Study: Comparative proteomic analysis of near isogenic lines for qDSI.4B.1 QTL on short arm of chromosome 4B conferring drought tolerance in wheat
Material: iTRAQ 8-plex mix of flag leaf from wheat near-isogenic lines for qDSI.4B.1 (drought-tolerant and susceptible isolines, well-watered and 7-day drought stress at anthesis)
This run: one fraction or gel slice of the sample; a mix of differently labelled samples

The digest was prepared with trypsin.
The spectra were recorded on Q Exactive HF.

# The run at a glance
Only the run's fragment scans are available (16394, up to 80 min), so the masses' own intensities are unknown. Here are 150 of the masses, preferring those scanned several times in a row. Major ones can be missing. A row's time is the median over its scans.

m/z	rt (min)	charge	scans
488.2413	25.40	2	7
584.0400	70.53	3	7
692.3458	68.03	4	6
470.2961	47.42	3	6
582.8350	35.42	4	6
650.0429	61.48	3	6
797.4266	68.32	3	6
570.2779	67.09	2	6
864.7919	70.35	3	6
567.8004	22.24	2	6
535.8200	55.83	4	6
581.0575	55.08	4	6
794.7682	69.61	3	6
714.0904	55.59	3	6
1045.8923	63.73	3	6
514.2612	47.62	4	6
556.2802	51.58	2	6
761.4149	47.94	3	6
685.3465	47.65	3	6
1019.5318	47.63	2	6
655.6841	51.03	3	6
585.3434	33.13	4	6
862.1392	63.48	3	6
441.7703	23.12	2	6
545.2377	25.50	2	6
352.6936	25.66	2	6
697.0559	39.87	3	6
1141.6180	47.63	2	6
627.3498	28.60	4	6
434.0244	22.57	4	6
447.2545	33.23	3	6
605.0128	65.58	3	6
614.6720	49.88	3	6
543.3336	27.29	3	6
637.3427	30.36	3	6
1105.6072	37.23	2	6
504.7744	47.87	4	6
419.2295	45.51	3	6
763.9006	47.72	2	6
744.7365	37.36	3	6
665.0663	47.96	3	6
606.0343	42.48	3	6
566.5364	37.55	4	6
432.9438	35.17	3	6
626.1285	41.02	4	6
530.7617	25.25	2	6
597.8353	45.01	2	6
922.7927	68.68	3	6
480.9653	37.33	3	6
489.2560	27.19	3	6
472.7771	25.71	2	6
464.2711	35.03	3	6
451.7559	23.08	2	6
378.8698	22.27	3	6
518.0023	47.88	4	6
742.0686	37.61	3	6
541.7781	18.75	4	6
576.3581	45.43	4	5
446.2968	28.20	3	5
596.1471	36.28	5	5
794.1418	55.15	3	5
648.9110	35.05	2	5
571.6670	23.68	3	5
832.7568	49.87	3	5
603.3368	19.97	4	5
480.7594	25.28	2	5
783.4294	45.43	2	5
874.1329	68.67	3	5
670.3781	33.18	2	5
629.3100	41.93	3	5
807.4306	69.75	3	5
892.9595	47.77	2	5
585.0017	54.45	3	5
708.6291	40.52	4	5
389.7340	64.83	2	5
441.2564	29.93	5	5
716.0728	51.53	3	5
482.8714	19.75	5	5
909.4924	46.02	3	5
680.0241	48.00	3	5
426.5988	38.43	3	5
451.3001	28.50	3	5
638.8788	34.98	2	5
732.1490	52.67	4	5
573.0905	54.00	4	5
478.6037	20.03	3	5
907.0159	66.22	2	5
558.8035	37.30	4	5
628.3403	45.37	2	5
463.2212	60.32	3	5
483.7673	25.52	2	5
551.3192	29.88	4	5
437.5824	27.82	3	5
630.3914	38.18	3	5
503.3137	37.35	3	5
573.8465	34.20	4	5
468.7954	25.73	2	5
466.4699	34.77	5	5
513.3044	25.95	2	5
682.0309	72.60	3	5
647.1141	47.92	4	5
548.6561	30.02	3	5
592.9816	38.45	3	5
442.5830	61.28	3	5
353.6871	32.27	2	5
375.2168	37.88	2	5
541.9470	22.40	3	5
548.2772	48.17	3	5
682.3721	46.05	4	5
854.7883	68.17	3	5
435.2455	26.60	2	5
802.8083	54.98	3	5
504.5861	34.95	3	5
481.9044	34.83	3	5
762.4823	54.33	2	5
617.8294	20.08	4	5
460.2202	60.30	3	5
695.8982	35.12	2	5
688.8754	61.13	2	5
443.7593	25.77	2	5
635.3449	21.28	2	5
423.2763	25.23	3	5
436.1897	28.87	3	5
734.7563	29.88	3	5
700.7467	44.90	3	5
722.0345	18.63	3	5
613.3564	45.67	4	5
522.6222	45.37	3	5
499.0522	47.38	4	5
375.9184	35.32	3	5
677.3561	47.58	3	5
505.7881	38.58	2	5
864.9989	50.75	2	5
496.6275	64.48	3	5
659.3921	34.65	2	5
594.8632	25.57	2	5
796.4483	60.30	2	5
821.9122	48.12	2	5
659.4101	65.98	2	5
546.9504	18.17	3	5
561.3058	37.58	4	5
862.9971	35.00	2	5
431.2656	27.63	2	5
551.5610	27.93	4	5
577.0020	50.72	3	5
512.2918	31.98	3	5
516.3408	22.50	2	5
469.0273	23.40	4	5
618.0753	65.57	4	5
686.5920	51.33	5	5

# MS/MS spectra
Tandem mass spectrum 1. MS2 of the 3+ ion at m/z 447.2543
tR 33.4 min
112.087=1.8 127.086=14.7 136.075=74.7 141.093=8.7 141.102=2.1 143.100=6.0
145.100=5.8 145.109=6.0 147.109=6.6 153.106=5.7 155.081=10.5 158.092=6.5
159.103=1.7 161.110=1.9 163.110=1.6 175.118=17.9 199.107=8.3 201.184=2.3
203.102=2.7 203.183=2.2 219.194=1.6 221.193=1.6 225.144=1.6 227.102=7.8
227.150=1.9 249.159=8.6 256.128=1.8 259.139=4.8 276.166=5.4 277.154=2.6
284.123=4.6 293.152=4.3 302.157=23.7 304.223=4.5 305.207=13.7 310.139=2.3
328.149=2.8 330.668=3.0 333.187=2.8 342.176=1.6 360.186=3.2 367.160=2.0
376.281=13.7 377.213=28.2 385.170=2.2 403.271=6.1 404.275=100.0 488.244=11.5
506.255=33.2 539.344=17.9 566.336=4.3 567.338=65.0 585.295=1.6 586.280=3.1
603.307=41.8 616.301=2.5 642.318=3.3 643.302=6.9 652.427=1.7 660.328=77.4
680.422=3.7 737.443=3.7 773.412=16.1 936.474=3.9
Fragment assignments: y1 +R = 175.12, y2 +T = 276.17, y3 +T = 377.21, y4 +E = 506.26, y5 +P = 603.31, y5++ = 302.16, y6 +G = 660.33, y6++ = 330.67, y7 +L = 773.41, y8 +Y = 936.47, b1 +[iTRAQ8plex]-V = 404.28, b2 +Y = 567.34, b3 +L = 680.42, b4 +G = 737.44, y1-NH3 = 158.09, y2-NH3 = 259.14, y3-NH3 = 360.19, y4-H2O = 488.24, y5-H2O = 585.30, y5-NH3 = 586.28, y5-H2O++ = 293.15, y6-H2O = 642.32, y6-NH3 = 643.30, a1 = 376.28, a2 = 539.34, a3 = 652.43, internal GP-CO = 127.09, internal GP = 155.08, internal PE-CO = 199.11, internal TT = 203.10, internal PE = 227.10, internal YL-CO = 249.16, internal YL = 277.15, internal GPE = 284.12, internal PET-H2O = 310.14, internal PET = 328.15, internal GPET = 385.17, R-NH3 immonium = 112.09, Y immonium = 136.08
Best candidate: [iTRAQ8plex]-VYLGPETTR, 0.99
Protein: Photosystem I iron-sulfur center (psaC, P69415)

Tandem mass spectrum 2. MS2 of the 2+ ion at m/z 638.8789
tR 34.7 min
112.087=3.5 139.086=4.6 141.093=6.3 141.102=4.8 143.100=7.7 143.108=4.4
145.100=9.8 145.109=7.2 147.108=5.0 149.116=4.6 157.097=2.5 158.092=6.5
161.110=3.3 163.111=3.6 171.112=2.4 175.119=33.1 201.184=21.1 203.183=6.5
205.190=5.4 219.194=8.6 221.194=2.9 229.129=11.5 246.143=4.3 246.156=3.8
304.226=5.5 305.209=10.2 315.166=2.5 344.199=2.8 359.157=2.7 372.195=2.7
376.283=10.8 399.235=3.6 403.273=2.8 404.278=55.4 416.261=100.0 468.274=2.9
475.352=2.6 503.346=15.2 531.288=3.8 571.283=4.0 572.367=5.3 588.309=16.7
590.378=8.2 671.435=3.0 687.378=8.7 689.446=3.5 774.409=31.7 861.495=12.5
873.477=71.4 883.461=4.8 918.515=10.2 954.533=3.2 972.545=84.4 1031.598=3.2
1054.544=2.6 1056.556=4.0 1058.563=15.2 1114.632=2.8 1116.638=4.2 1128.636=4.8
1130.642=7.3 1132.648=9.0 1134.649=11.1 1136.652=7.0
Fragment assignments: y1 +R = 175.12, y2 +A = 246.16, y4 +GI = 416.26, y5 +D = 531.29, y6 +G = 588.31, y7 +V = 687.38, y8 +S = 774.41, y9 +V = 873.48, b1 +[iTRAQ8plex]-V = 404.28, b2 +V = 503.35, b3 +S = 590.38, b4 +V = 689.45, b6 +GD = 861.50, b7 +G = 918.52, b8 +I = 1031.60, y1-NH3 = 158.09, y2-NH3 = 229.13, y4-NH3 = 399.24, y6-NH3 = 571.28, b3-H2O = 572.37, b4-H2O = 671.44, a1 = 376.28, a2 = 475.35, internal VG = 157.10, internal GI = 171.11, internal SVGD = 359.16, R-NH3 immonium = 112.09, tag ion = 305.21
Best candidate: [iTRAQ8plex]-VVSVGDGIAR, 0.99
Protein: ATP synthase subunit alpha, mitochondrial (ATPA, P12862)

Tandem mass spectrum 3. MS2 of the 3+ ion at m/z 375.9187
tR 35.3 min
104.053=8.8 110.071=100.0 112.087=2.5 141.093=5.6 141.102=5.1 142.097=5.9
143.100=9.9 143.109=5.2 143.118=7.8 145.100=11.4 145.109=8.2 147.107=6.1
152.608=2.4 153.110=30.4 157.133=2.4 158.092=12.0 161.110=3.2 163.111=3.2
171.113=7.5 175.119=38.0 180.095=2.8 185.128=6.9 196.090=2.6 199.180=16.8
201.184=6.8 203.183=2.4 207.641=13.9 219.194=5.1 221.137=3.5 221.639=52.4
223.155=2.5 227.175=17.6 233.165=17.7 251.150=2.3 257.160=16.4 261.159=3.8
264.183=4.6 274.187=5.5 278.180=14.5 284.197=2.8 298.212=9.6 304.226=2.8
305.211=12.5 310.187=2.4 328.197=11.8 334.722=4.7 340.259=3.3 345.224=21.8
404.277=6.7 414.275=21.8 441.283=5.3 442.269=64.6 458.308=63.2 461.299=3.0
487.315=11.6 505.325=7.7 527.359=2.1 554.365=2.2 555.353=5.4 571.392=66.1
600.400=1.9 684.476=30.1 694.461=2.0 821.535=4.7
Fragment assignments: y1 +R = 175.12, y2 +V = 274.19, y3 +A = 345.22, y4 +L = 458.31, y5 +L = 571.39, y6 +L = 684.48, b1 +[iTRAQ8plex]-H = 442.27, b1++ = 221.64, b2 +L = 555.35, b2++ = 278.18, b3++ +L = 334.72, y1-NH3 = 158.09, y2-NH3 = 257.16, y3-NH3 = 328.20, y4-NH3 = 441.28, y5-NH3 = 554.37, a1 = 414.28, a2 = 527.36, internal AV-CO = 143.12, internal LA-CO = 157.13, internal AV = 171.11, internal LA = 185.13, internal LL-CO = 199.18, internal LL = 227.18, internal LAV = 284.20, internal LLA = 298.21, internal LLL = 340.26, H immonium = 110.07, R-NH3 immonium = 112.09, tag ion = 305.21
Best candidate: [iTRAQ8plex]-HLLLAVR, 0.99
Protein: Histone H2A.1 (H2A-9, P02275) (or a close relative)

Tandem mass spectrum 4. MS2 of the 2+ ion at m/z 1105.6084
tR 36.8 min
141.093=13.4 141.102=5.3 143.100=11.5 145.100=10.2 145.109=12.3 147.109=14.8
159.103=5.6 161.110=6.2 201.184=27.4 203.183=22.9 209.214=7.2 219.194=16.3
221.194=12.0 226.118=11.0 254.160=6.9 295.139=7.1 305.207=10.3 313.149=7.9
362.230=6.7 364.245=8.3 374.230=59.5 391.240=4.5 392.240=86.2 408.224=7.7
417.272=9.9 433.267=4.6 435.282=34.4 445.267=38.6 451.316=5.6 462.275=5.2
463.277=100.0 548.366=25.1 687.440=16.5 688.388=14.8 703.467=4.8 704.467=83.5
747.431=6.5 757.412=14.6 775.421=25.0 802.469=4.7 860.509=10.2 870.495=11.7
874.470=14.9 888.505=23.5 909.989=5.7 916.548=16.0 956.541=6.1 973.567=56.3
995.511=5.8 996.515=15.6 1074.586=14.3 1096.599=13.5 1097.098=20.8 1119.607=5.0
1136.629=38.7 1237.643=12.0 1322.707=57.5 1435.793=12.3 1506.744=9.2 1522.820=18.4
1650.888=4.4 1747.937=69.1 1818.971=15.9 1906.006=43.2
Fragment assignments: y1 +K[iTRAQ8plex] = 451.32, y2 +P = 548.37, y3 +R = 704.47, y5 +PD = 916.55, y6 +G = 973.57, y7 +Y = 1136.63, y8 +W = 1322.71, y9 +I = 1435.79, y10 +S = 1522.82, y11 +Q = 1650.89, y12 +P = 1747.94, y12++ = 874.47, y13 +A = 1818.97, y13++ = 909.99, b1 +[iTRAQ8plex]-S = 392.24, b2 +A = 463.28, b4 +PQ = 688.39, b5 +S = 775.42, b6 +I = 888.51, b7 +W = 1074.59, b8 +Y = 1237.64, b11 +GPD = 1506.74, y3-NH3 = 687.44, y4-NH3 = 802.47, y6-NH3 = 956.54, y7-NH3 = 1119.61, b2-H2O = 445.27, b5-H2O = 757.41, b6-H2O = 870.50, a1 = 364.25, a2 = 435.28, a5 = 747.43, a6 = 860.51, precursor-H2O++ = 1096.60, precursor-NH3++ = 1097.10, internal PQ = 226.12, internal RP = 254.16, internal PQS-H2O = 295.14, internal PQS = 313.15
Best candidate: [iTRAQ8plex]-SAPQSIWYGPDRPK[iTRAQ8plex], 0.99
Protein: Chlorophyll a-b binding protein, chloroplastic (LOC123104562, W5F8Z5)

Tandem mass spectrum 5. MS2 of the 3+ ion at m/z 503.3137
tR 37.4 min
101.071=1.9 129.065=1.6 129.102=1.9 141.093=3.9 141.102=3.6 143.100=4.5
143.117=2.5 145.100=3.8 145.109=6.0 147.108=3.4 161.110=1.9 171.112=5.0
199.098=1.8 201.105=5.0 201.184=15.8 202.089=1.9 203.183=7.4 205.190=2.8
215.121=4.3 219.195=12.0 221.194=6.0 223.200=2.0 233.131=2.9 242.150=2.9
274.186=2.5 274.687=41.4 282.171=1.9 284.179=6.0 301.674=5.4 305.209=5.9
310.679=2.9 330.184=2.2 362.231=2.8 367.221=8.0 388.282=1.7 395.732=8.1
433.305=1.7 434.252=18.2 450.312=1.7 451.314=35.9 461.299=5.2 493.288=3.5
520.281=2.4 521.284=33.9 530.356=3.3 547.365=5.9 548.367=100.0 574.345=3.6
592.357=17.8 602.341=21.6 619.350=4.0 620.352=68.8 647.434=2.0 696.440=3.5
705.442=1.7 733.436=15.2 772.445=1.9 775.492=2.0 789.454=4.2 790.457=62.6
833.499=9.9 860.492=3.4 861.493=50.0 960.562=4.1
Fragment assignments: y1 +K[iTRAQ8plex] = 451.31, y2 +P = 548.37, y2++ = 274.69, y3 +V = 647.43, y5 +GA = 775.49, b1 +[iTRAQ8plex]-E = 434.25, b2 +S = 521.28, b3 +V = 620.35, b4 +I = 733.44, b5 +G = 790.46, b6 +A = 861.49, b7 +V = 960.56, y1-H2O = 433.31, y2-H2O = 530.36, b3-H2O = 602.34, b5-H2O = 772.45, a2 = 493.29, a3 = 592.36, a4 = 705.44, a6 = 833.50, internal GA-CO = 101.07, internal GA = 129.07, internal IG-CO = 143.12, internal IG = 171.11, internal IGA = 242.15, tag ion = 305.21
Best candidate: [iTRAQ8plex]-ESVIGAVPK[iTRAQ8plex], 0.99
Protein: Thioredoxin M-type, chloroplastic (Q9ZP21)

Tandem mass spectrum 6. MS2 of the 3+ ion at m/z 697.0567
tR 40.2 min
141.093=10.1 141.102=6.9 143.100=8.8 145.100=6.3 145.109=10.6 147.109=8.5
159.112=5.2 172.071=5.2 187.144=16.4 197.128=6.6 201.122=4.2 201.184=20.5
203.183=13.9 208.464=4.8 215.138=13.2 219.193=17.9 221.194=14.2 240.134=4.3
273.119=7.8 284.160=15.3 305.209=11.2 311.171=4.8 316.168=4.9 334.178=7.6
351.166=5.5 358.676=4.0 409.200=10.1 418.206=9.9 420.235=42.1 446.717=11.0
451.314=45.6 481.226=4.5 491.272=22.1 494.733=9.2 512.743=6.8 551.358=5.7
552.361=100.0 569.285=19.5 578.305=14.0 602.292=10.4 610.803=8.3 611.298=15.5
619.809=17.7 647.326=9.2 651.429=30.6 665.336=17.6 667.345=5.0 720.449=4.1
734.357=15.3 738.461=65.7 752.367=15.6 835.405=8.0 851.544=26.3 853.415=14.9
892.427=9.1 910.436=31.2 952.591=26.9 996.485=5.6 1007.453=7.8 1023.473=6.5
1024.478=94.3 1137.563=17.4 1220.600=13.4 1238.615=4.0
Fragment assignments: y1 +K[iTRAQ8plex] = 451.31, y2 +T = 552.36, y3 +V = 651.43, y4 +S = 738.46, y5 +L = 851.54, y6 +T = 952.59, b1 +[iTRAQ8plex]-N[Deamidated] = 420.24, b2 +A = 491.27, b3 +S = 578.31, b4 +S = 665.34, b5 +S = 752.37, b6 +T = 853.42, b7 +G = 910.44, b8 +N = 1024.48, b9 +I = 1137.56, b10 +T = 1238.62, y4-H2O = 720.45, b4-H2O = 647.33, b5-H2O = 734.36, b6-H2O = 835.41, b7-H2O = 892.43, b8-NH3 = 1007.45, b10-H2O = 1220.60, a8 = 996.49, internal GN = 172.07, internal IT-CO = 187.14, internal IT-H2O = 197.13, internal LS = 201.12, internal IT = 215.14, internal TGN = 273.12, tag ion = 305.21
Best candidate: [iTRAQ8plex]-N[Deamidated]ASSSTGNITLSVTK[iTRAQ8plex], 0.99
Protein: 33 kDa subunit of oxygen evolving system of photosystem II (CAMPLR22A2D_LOCUS2439, A0A9R1J1K1)

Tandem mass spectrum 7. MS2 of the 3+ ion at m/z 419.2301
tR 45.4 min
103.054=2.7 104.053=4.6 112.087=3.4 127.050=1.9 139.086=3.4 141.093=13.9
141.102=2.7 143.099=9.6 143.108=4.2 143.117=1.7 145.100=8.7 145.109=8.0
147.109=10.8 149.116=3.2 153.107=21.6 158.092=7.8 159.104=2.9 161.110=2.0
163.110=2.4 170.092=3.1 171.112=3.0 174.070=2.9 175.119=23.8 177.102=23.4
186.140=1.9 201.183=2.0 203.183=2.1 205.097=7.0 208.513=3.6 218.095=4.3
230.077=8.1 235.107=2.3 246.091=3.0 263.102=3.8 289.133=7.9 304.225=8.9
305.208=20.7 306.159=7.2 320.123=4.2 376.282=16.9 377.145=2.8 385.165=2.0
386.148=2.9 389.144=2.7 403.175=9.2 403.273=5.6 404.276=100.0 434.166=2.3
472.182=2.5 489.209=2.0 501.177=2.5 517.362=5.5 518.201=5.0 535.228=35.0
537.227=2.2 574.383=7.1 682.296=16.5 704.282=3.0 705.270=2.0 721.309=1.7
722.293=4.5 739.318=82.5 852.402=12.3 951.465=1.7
Fragment assignments: y1 +R = 175.12, y2 +M = 306.16, y4 +DN = 535.23, y5 +F = 682.30, y6 +G = 739.32, y7 +I = 852.40, b1 +[iTRAQ8plex]-V = 404.28, b2 +I = 517.36, b3 +G = 574.38, y1-NH3 = 158.09, y2-NH3 = 289.13, y3-NH3 = 403.18, y4-NH3 = 518.20, y6-H2O = 721.31, y6-NH3 = 722.29, a1 = 376.28, internal IG-CO = 143.12, internal IG = 171.11, internal GF-CO = 177.10, internal GF = 205.10, internal NM-CO = 218.10, internal DN = 230.08, internal FD-CO = 235.11, internal NM = 246.09, internal FD = 263.10, internal GFD = 320.12, internal FDN = 377.15, internal GFDN = 434.17, M immonium = 104.05, R-NH3 immonium = 112.09
Best candidate: [iTRAQ8plex]-VIGFDNMR, 0.99
Protein: Ribulose bisphosphate carboxylase small subunit, chloroplastic 2 (RBCS2, P26667)

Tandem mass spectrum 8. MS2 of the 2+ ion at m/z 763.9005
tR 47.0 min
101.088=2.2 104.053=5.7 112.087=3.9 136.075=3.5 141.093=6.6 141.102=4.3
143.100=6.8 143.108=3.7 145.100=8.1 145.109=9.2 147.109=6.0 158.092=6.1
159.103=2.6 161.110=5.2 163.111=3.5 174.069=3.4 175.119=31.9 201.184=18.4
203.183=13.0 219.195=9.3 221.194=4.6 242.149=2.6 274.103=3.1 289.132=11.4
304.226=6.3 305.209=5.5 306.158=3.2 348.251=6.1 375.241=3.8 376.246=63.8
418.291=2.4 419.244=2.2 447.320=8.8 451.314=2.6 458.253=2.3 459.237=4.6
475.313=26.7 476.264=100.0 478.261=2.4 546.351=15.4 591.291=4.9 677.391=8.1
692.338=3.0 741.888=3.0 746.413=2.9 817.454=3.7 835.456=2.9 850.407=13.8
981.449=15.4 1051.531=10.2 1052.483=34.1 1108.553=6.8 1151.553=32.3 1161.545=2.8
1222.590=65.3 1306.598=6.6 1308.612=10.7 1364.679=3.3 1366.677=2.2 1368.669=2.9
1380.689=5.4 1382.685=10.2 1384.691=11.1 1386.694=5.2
Fragment assignments: y1 +R = 175.12, y2 +M = 306.16, y3 +L = 419.24, y4 +G = 476.26, y5 +D = 591.29, y6 +T = 692.34, y8 +SA = 850.41, y9 +M = 981.45, y10 +A = 1052.48, y11 +V = 1151.55, b1 +[iTRAQ8plex]-A = 376.25, b2 +V = 475.31, b3 +A = 546.35, b4 +M = 677.39, b6 +SA = 835.46, b8 +TD = 1051.53, b9 +G = 1108.55, y1-NH3 = 158.09, y2-NH3 = 289.13, y4-H2O = 458.25, y4-NH3 = 459.24, b5-H2O = 746.41, b6-H2O = 817.45, a1 = 348.25, a2 = 447.32, internal TDG = 274.10, M immonium = 104.05, R-NH3 immonium = 112.09, tag ion = 305.21
Best candidate: [iTRAQ8plex]-AVAMSATDGLMR, 0.99
Protein: ATP synthase subunit beta, chloroplastic (atpB, P20858)

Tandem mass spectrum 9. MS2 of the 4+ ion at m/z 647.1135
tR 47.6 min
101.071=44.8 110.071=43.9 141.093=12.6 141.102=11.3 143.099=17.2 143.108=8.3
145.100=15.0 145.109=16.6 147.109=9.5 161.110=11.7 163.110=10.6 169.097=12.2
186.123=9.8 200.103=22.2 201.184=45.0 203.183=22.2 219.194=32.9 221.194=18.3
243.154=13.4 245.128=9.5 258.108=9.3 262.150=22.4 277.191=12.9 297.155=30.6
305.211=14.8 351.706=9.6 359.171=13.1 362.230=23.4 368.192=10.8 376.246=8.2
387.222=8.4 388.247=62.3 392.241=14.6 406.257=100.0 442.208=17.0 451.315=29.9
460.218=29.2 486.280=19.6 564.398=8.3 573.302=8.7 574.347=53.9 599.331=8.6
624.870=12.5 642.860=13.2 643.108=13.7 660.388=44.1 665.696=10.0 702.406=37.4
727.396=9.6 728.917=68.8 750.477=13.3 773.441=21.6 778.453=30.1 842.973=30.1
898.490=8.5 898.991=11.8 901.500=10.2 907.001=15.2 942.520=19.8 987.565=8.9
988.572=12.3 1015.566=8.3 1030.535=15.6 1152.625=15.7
Fragment assignments: y1 +K[iTRAQ8plex] = 451.32, y2 +L = 564.40, y3 +W = 750.48, y7++ = 624.87, y8++ +A = 660.39, y9++ +H = 728.92, y9+++ = 486.28, y10++ +V = 778.45, y11++ +E = 842.97, y12++ +Q = 907.00, y13++ +A = 942.52, y16+++ +PAQ = 727.40, b1 +[iTRAQ8plex]-T = 406.26, b3 +PA = 574.35, b4 +Q = 702.41, b5 +A = 773.44, b6 +Q = 901.50, b7 +E = 1030.54, y12-NH3++ = 898.49, precursor-NH3++++ = 642.86, internal PA-CO = 141.10, internal PA = 169.10, internal AQ = 200.10, internal QE = 258.11, internal PAQ = 297.16, internal PAQA = 368.19, Q immonium = 101.07, H immonium = 110.07, tag ion = 305.21, precursor-NH3++++ isotope = 643.11, y12-NH3++ isotope = 898.99
Best candidate: [iTRAQ8plex]-TPAQAQEVHANLRDWLK[iTRAQ8plex], 0.99
Protein: Triosephosphate isomerase, cytosolic (CFC21_039774, A0A9R1JS78)

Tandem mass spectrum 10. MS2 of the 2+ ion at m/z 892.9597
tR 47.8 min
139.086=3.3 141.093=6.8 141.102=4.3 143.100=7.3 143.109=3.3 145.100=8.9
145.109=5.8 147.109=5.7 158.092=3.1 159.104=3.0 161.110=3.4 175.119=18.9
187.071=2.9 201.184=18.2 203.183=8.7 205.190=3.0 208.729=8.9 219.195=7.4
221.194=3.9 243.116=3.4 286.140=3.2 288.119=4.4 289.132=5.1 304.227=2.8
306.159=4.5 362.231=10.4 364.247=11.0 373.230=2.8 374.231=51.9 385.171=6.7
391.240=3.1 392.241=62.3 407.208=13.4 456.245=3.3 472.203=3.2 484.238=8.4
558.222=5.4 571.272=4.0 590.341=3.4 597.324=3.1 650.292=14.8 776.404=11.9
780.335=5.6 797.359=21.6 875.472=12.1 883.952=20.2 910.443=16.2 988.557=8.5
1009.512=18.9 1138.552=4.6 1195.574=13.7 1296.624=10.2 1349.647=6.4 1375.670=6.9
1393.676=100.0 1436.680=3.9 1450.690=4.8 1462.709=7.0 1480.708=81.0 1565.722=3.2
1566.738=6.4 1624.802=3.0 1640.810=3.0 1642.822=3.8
Fragment assignments: y1 +R = 175.12, y2 +M = 306.16, y3 +T = 407.21, y6 +GGE = 650.29, y7 +F = 797.36, y8 +I = 910.44, y9 +V = 1009.51, y10 +E = 1138.55, y11 +G = 1195.57, y12 +T = 1296.62, y13 +P = 1393.68, b1 +[iTRAQ8plex]-S = 392.24, b3 +PT = 590.34, b5 +GE = 776.40, b6 +V = 875.47, b7 +I = 988.56, y1-NH3 = 158.09, y2-NH3 = 289.13, y7-NH3 = 780.34, y13-H2O = 1375.67, a1 = 364.25, precursor-H2O++ = 883.95, internal GE = 187.07, internal GEV = 286.14, internal TGE = 288.12, internal PTGE = 385.17, internal PTGEV = 484.24, internal PTGEVI = 597.32
Best candidate: [iTRAQ8plex]-SPTGEVIFGGETMR, 0.99
Protein: Photosystem II CP43 reaction center protein (psbC, Q9XPS4)

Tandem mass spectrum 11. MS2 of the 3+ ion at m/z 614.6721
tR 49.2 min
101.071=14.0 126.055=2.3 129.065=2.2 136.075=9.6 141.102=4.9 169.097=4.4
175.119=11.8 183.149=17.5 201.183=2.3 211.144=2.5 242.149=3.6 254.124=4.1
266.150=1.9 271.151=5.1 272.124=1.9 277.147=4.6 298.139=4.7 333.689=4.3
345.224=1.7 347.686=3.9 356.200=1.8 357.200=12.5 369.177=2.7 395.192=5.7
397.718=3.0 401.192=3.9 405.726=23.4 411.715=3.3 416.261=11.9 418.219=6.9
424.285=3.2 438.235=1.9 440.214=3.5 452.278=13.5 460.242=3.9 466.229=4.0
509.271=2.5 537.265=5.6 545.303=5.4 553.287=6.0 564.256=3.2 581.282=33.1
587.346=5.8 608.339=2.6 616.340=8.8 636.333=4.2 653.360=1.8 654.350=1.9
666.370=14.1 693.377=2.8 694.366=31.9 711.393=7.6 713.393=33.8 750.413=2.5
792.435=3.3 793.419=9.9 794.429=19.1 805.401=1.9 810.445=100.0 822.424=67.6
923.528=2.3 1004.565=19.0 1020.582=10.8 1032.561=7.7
Fragment assignments: y1 +R = 175.12, y3 +AV = 345.22, y4 +A = 416.26, y5 +E = 545.30, y6 +A = 616.34, y7 +P = 713.39, y7++ = 357.20, y8 +P = 810.45, y8++ = 405.73, y9 +L = 923.53, y10 +P = 1020.58, b2 +NR = 271.15, b3 +F = 418.22, b4 +Y = 581.28, b5 +L = 694.37, b5++ = 347.69, b6 +Q = 822.42, b6++ = 411.72, b7++ +P = 460.24, b8 +L = 1032.56, y8-H2O = 792.44, y8-NH3 = 793.42, b2-NH3 = 254.12, b3-NH3 = 401.19, b4-NH3 = 564.26, b6-NH3 = 805.40, a4 = 553.29, a5 = 666.37, a6 = 794.43, a8 = 1004.57, internal PA-CO = 141.10, internal PA = 169.10, internal PL-CO = 183.15, internal PL = 211.14, internal LQ = 242.15, internal PPA = 266.15, internal AEA = 272.12, internal PAE = 298.14, internal PAEA = 369.18, internal PPAE = 395.19, internal PAEAA = 440.21, internal PPAEA = 466.23, internal PPAEAA = 537.27, Q immonium = 101.07, Y immonium = 136.08
Best candidate: NRFYLQPLPPAEAAVR, 0.99
Protein: Oxygen-evolving enhancer protein 3, chloroplastic (CAMPLR22A2D_LOCUS2058, A0A9R1JFA6)

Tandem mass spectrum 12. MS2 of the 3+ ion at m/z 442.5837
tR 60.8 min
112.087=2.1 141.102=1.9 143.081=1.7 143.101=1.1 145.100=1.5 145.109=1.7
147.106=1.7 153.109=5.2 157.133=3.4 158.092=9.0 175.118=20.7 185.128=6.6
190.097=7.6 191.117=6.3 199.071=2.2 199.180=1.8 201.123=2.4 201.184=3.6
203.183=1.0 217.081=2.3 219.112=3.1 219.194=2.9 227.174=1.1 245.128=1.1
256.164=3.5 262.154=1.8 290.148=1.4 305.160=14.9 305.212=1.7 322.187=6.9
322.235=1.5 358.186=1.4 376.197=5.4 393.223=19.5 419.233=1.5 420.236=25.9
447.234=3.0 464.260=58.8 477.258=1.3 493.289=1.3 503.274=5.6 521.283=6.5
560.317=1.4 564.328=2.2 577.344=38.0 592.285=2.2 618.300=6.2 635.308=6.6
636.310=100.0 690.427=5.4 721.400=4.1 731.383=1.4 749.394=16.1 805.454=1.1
Fragment assignments: y1 +R = 175.12, y2 +F = 322.19, y3 +A = 393.22, y4 +A = 464.26, y5 +L = 577.34, y6 +I = 690.43, y7 +D = 805.45, b1 +[iTRAQ8plex]-D = 420.24, b2 +T = 521.28, b3 +D = 636.31, b4 +I = 749.39, y1-NH3 = 158.09, y2-NH3 = 305.16, y3-NH3 = 376.20, y4-NH3 = 447.23, y5-NH3 = 560.32, b2-H2O = 503.27, b3-H2O = 618.30, b4-H2O = 731.38, a2 = 493.29, a4 = 721.40, internal AA = 143.08, internal LA-CO = 157.13, internal LA = 185.13, internal AF-CO = 191.12, internal TD-H2O = 199.07, internal IL-CO = 199.18, internal TD = 217.08, internal AF = 219.11, internal IL = 227.17, internal LAA = 256.16, internal AAF = 290.15, R-NH3 immonium = 112.09, tag ion = 305.21
Best candidate: [iTRAQ8plex]-DTDILAAFR, 0.98
Protein: Ribulose bisphosphate carboxylase large chain (rbcL, P11383)

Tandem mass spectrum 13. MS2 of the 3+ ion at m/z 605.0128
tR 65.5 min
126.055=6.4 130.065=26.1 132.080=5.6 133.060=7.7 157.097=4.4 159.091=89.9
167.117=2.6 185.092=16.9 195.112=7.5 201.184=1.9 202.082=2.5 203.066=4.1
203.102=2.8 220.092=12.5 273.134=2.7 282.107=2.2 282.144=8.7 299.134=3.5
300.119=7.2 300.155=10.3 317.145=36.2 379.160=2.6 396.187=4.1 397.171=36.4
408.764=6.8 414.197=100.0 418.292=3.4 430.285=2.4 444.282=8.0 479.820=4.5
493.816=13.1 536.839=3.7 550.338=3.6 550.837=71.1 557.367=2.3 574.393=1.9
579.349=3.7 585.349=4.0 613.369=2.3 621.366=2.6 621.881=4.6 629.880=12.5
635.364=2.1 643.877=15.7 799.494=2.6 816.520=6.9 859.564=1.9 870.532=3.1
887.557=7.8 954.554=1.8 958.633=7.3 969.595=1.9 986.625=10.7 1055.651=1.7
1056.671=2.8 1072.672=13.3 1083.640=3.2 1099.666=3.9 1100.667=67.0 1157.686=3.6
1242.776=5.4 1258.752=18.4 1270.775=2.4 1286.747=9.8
Fragment assignments: y1 +N = 133.06, y2 +S = 220.09, y3 +P = 317.15, y4 +P = 414.20, b1 +[iTRAQ8plex]-I = 418.29, b2 +R = 574.39, b4 +IE = 816.52, b4++ = 408.76, b5 +A = 887.56, b5++ = 444.28, b6 +V = 986.63, b6++ = 493.82, b7 +N = 1100.67, b7++ = 550.84, b8 +W = 1286.75, b8++ = 643.88, y2-H2O = 202.08, y2-NH3 = 203.07, y3-H2O = 299.13, y3-NH3 = 300.12, y4-H2O = 396.19, y4-NH3 = 397.17, b2-NH3 = 557.37, b4-NH3 = 799.49, b5-NH3 = 870.53, b6-NH3 = 969.60, b7-NH3 = 1083.64, b8-NH3++ = 635.36, a5 = 859.56, a6 = 958.63, a7 = 1072.67, a8 = 1258.75, internal PS-CO = 157.10, internal PP-CO = 167.12, internal PS = 185.09, internal PP = 195.11, internal PPS = 282.14, internal EAV = 300.16, W immonium = 159.09
Best candidate: [iTRAQ8plex]-IRIEAVNWIPPSN, 0.99
Protein: ATP synthase epsilon chain, chloroplastic (atpE, P69443)

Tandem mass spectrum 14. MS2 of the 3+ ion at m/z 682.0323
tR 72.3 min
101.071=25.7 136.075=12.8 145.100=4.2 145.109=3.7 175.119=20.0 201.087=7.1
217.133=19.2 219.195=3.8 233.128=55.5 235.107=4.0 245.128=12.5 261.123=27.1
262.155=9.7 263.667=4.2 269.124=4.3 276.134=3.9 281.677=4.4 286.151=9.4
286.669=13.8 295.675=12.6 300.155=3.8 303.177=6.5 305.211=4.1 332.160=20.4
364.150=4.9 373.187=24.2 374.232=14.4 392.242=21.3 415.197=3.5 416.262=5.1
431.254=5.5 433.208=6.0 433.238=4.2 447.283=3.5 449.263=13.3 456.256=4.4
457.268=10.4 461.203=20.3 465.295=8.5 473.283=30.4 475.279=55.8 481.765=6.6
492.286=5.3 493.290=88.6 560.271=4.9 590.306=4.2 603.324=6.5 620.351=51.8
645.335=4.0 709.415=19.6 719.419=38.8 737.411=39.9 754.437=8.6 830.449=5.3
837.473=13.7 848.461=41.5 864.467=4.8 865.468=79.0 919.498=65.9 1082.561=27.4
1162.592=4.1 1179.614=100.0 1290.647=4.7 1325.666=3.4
Fragment assignments: y1 +R = 175.12, y2 +Q = 303.18, y3 +L = 416.26, y4 +G = 473.28, y5 +F = 620.35, y6 +V = 719.42, y7 +E = 848.46, y8 +A = 919.50, y9 +Y = 1082.56, y10 +P = 1179.61, y10++ = 590.31, b1 +[iTRAQ8plex]-S = 392.24, b2 +T = 493.29, b4 +PF = 737.41, b5 +Q = 865.47, b9 = 1325.67, y2-NH3 = 286.15, y4-NH3 = 456.26, y5-NH3 = 603.32, y7-H2O = 830.45, y10-NH3 = 1162.59, y11-NH3 = 1290.65, y11-H2O++ = 645.34, b2-H2O = 475.28, a2 = 465.30, a4 = 709.42, a5 = 837.47, internal AE = 201.09, internal PF-CO = 217.13, internal PY-CO = 233.13, internal YA = 235.11, internal PF = 245.13, internal PY = 261.12, internal FQ = 276.13, internal AEV = 300.16, internal PYA = 332.16, internal YAE = 364.15, internal PFQ = 373.19, internal EVFG = 433.21, internal PYAE = 461.20, internal PYAEV = 560.27, Q immonium = 101.07, Y immonium = 136.08, tag ion = 305.21
Best candidate: [iTRAQ8plex]-STPFQPYAEVFGLQR, 0.99
Protein: Chlorophyll a-b binding protein, chloroplastic (CAMPLR22A2D_LOCUS1931, A0A9R1J1J4)

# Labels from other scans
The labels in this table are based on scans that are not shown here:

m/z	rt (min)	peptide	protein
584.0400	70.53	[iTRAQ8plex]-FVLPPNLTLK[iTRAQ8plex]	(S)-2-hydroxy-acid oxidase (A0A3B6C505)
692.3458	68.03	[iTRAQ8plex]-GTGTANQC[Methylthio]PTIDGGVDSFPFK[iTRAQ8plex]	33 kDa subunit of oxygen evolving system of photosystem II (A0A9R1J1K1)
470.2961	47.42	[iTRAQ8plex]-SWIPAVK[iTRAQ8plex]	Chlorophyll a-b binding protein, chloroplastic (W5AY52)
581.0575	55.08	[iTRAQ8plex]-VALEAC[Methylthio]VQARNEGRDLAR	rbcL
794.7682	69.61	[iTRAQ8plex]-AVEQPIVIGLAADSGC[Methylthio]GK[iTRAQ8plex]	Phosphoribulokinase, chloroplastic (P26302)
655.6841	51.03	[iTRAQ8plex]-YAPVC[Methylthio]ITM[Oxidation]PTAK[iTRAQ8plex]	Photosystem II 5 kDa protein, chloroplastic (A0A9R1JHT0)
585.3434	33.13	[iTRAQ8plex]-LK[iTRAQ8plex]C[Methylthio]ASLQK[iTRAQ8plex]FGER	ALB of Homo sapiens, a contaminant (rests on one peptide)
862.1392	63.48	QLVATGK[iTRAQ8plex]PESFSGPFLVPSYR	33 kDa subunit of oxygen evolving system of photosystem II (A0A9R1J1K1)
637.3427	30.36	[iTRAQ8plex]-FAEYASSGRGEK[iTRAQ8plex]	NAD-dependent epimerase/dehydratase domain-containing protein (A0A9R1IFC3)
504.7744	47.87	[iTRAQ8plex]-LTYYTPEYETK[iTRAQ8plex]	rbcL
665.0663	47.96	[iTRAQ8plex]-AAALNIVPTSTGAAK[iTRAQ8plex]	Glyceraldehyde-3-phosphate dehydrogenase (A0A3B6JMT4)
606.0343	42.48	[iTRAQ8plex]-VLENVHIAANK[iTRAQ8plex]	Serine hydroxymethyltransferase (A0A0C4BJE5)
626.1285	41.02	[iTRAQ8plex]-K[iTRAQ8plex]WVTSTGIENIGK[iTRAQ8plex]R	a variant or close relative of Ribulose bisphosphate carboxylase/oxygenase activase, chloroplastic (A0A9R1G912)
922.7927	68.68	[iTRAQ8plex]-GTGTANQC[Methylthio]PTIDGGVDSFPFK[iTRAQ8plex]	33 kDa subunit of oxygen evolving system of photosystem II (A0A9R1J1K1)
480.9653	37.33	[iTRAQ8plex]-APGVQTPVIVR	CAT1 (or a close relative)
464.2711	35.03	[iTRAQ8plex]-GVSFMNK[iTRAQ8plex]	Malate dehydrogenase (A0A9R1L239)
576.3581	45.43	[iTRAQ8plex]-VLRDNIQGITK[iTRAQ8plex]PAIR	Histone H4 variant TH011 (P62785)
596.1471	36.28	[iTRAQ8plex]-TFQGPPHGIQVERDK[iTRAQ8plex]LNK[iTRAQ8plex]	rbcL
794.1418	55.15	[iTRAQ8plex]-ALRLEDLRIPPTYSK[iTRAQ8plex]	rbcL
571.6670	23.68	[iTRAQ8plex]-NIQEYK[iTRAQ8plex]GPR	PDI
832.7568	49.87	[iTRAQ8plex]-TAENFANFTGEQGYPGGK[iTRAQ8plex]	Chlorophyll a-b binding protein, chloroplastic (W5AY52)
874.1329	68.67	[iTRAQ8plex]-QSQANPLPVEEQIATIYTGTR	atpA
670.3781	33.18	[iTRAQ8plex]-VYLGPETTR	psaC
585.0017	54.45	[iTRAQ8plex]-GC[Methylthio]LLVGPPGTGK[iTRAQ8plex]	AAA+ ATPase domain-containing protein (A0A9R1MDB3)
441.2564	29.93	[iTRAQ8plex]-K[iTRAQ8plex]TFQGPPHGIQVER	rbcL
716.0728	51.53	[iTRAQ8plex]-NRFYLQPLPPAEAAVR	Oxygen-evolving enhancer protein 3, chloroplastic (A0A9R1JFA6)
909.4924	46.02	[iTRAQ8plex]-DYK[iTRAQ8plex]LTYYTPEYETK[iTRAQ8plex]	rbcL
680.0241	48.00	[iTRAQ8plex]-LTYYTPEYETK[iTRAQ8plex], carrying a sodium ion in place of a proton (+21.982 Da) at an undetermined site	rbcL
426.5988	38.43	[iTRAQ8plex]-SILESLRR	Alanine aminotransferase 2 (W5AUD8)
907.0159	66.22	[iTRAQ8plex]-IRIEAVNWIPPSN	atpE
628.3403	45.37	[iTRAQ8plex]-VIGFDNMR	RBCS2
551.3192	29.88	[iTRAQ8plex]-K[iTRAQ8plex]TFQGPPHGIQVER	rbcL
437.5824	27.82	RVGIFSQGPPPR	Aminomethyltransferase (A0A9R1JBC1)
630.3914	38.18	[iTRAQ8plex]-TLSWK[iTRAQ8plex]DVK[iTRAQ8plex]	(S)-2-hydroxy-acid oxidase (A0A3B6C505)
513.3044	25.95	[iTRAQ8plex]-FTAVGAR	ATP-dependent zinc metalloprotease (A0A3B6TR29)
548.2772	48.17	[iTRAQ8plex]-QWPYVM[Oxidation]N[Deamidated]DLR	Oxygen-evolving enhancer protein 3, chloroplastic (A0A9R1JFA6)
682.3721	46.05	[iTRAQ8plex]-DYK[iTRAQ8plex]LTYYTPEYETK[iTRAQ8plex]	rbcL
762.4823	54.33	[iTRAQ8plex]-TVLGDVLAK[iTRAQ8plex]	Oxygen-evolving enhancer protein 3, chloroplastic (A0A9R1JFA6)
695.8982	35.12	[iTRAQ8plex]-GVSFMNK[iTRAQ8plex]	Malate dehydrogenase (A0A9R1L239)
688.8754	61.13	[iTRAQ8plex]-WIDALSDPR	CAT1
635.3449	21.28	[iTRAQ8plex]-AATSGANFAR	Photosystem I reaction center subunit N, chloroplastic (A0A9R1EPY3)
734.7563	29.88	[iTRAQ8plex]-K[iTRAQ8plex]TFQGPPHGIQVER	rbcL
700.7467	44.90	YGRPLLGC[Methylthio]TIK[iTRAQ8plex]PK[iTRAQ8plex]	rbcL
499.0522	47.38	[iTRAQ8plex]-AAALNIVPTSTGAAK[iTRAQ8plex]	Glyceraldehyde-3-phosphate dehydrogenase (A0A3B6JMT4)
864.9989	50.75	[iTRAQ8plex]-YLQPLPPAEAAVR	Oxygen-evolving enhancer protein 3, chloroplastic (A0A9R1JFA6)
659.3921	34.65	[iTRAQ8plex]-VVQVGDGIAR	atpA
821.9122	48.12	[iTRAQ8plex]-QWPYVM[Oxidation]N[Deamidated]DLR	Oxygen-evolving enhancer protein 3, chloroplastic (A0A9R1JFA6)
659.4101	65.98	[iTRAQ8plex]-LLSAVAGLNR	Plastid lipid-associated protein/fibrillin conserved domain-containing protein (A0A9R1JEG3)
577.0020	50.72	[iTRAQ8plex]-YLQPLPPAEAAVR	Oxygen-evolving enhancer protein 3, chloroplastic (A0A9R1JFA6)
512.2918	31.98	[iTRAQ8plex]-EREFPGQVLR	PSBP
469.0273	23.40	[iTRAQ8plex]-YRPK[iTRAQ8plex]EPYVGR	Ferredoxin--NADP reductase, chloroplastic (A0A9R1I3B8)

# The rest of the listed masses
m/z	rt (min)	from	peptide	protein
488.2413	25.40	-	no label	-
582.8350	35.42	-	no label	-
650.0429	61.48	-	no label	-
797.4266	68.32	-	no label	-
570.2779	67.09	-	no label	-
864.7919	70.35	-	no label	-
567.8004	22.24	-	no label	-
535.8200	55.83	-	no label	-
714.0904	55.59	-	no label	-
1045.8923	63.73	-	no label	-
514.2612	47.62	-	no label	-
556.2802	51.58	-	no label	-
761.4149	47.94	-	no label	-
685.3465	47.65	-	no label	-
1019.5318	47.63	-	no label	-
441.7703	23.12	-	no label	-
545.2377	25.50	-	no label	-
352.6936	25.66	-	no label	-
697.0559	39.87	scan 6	[iTRAQ8plex]-N[Deamidated]ASSSTGNITLSVTK[iTRAQ8plex]	33 kDa subunit of oxygen evolving system of photosystem II (A0A9R1J1K1)
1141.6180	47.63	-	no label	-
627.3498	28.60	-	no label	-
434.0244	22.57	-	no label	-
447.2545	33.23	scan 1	[iTRAQ8plex]-VYLGPETTR	psaC
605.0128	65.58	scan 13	[iTRAQ8plex]-IRIEAVNWIPPSN	atpE
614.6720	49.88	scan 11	NRFYLQPLPPAEAAVR	Oxygen-evolving enhancer protein 3, chloroplastic (A0A9R1JFA6)
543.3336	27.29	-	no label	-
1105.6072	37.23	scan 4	[iTRAQ8plex]-SAPQSIWYGPDRPK[iTRAQ8plex]	Chlorophyll a-b binding protein, chloroplastic (W5F8Z5)
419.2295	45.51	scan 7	[iTRAQ8plex]-VIGFDNMR	RBCS2
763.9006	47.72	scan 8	[iTRAQ8plex]-AVAMSATDGLMR	atpB
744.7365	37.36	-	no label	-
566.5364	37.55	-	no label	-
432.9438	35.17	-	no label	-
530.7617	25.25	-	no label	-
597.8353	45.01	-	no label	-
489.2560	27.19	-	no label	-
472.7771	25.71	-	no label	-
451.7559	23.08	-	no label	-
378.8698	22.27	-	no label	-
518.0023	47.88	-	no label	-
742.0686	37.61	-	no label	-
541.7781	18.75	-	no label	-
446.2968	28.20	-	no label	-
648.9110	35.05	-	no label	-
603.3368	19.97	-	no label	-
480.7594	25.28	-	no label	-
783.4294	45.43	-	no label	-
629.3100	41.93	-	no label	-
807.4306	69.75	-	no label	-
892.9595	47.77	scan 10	[iTRAQ8plex]-SPTGEVIFGGETMR	psbC
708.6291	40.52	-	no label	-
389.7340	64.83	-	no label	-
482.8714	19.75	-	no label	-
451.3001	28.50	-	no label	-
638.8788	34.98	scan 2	[iTRAQ8plex]-VVSVGDGIAR	ATPA
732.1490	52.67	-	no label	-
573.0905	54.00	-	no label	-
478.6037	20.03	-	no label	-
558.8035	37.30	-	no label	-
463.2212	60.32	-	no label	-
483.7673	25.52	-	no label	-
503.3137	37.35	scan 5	[iTRAQ8plex]-ESVIGAVPK[iTRAQ8plex]	Thioredoxin M-type, chloroplastic (Q9ZP21)
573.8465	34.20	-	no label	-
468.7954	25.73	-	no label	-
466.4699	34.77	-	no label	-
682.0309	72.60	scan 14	[iTRAQ8plex]-STPFQPYAEVFGLQR	Chlorophyll a-b binding protein, chloroplastic (A0A9R1J1J4)
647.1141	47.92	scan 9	[iTRAQ8plex]-TPAQAQEVHANLRDWLK[iTRAQ8plex]	Triosephosphate isomerase, cytosolic (A0A9R1JS78)
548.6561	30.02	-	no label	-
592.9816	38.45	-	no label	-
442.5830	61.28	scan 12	[iTRAQ8plex]-DTDILAAFR	rbcL
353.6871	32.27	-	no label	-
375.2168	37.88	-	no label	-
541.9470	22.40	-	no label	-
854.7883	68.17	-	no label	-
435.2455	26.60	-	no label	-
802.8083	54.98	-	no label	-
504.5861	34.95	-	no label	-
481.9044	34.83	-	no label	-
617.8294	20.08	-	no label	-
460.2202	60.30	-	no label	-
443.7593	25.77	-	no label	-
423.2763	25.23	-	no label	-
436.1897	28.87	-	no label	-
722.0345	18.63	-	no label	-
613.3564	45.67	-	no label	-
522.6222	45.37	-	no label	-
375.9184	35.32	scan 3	[iTRAQ8plex]-HLLLAVR	H2A-9 (or a close relative)
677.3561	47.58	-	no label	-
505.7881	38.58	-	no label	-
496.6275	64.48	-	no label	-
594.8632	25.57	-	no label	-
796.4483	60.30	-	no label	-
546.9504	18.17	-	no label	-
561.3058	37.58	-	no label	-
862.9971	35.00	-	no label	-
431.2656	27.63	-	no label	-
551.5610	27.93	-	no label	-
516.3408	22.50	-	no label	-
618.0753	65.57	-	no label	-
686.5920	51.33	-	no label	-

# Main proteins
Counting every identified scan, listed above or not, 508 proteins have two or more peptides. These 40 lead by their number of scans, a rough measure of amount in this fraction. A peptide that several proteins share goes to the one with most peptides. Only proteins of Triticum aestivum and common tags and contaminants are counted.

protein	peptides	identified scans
Ribulose bisphosphate carboxylase large chain (rbcL, P11383)	52	350
ATP synthase subunit beta, chloroplastic (atpB, P20858)	43	141
33 kDa subunit of oxygen evolving system of photosystem II (CAMPLR22A2D_LOCUS2439, A0A9R1J1K1)	19	135
Ribulose bisphosphate carboxylase/oxygenase activase, chloroplastic (CFC21_052578, A0A9R1G912)	39	124
ATP synthase subunit alpha, chloroplastic (atpA, P12112)	31	96
Glyceraldehyde-3-phosphate dehydrogenase (LOC123098850, A0A3B6JMT4)	24	87
Oxygen-evolving enhancer protein 3, chloroplastic (CAMPLR22A2D_LOCUS2058, A0A9R1JFA6)	12	84
Fructose-bisphosphate aldolase (FBA6, A0A9R1GUC0)	30	69
Chlorophyll a-b binding protein, chloroplastic (LOC123104562, W5F8Z5)	4	67
Oxygen-evolving enhancer protein 2, chloroplastic (PSBP, Q00434)	23	63
Photosystem II CP43 reaction center protein (psbC, Q9XPS4)	18	50
Elongation factor Tu (CFC21_092695, A0A9R1LJ63)	16	48
Glycine cleavage system P protein (LOC123070375, A0A9R1JUM5)	22	47
Photosystem II 5 kDa protein, chloroplastic (CFC21_031040, A0A9R1JHT0)	3	47
Catalase-1 (CAT1, Q43206)	14	44
Chlorophyll a-b binding protein, chloroplastic (LOC123189406, W5AY52)	6	44
Carbonic anhydrase (CFC21_035559, A0A9R1F6H0)	19	43
Serine hydroxymethyltransferase (LOC123096060, A0A0C4BJE5)	17	42
Glutamine synthetase (CFC21_019454, A0A9R1E6Q3)	16	41
Ribulose bisphosphate carboxylase small subunit, chloroplastic 3 (RBCS3, P07398)	17	40
Glyceraldehyde-3-phosphate dehydrogenase (CFC21_017810, A0A9R1J303)	12	39
Photosystem I iron-sulfur center (psaC, P69415)	6	38
Uncharacterized protein (LOC123102745, A0A3B6KEP5)	15	37
transketolase (LOC123165497, A0A3B6TID0)	19	35
Ribulose bisphosphate carboxylase small subunit, chloroplastic 2 (RBCS2, P26667)	4	35
Alanine aminotransferase 2 (LOC123188854, W5AUD8)	19	33
Phosphoribulokinase, chloroplastic (P26302)	14	32
Clp R domain-containing protein (LOC123102898, A0A3B6KF51)	13	32
Histone H2B.2 (P05621)	7	32
Aminomethyltransferase (CFC21_025505, A0A9R1JBC1)	12	31
Histone H4 variant TH011 (P62785)	9	31
Photosystem II CP47 reaction center protein (psbB, P24065)	15	30
Elongation factor 1-alpha (TEF1, Q03033)	11	30
(S)-2-hydroxy-acid oxidase (LOC123044949, A0A3B6C505)	11	30
NAD-dependent epimerase/dehydratase domain-containing protein (CFC21_086081, A0A9R1IFC3)	12	29
Serine protease 1 (PRSS1, P00760, Bos taurus), a common contaminant	10	28
AAA+ ATPase domain-containing protein (CFC21_105953, A0A9R1MDB3)	10	28
Aconitate hydratase (LOC123139919, A0A3B6PT84)	8	28
Histone H2A.1 (H2A-9, P02275) (or a close relative)	7	27
glutamate synthase (ferredoxin) (FdGOGAT-B, A0A866W0J1)	15	25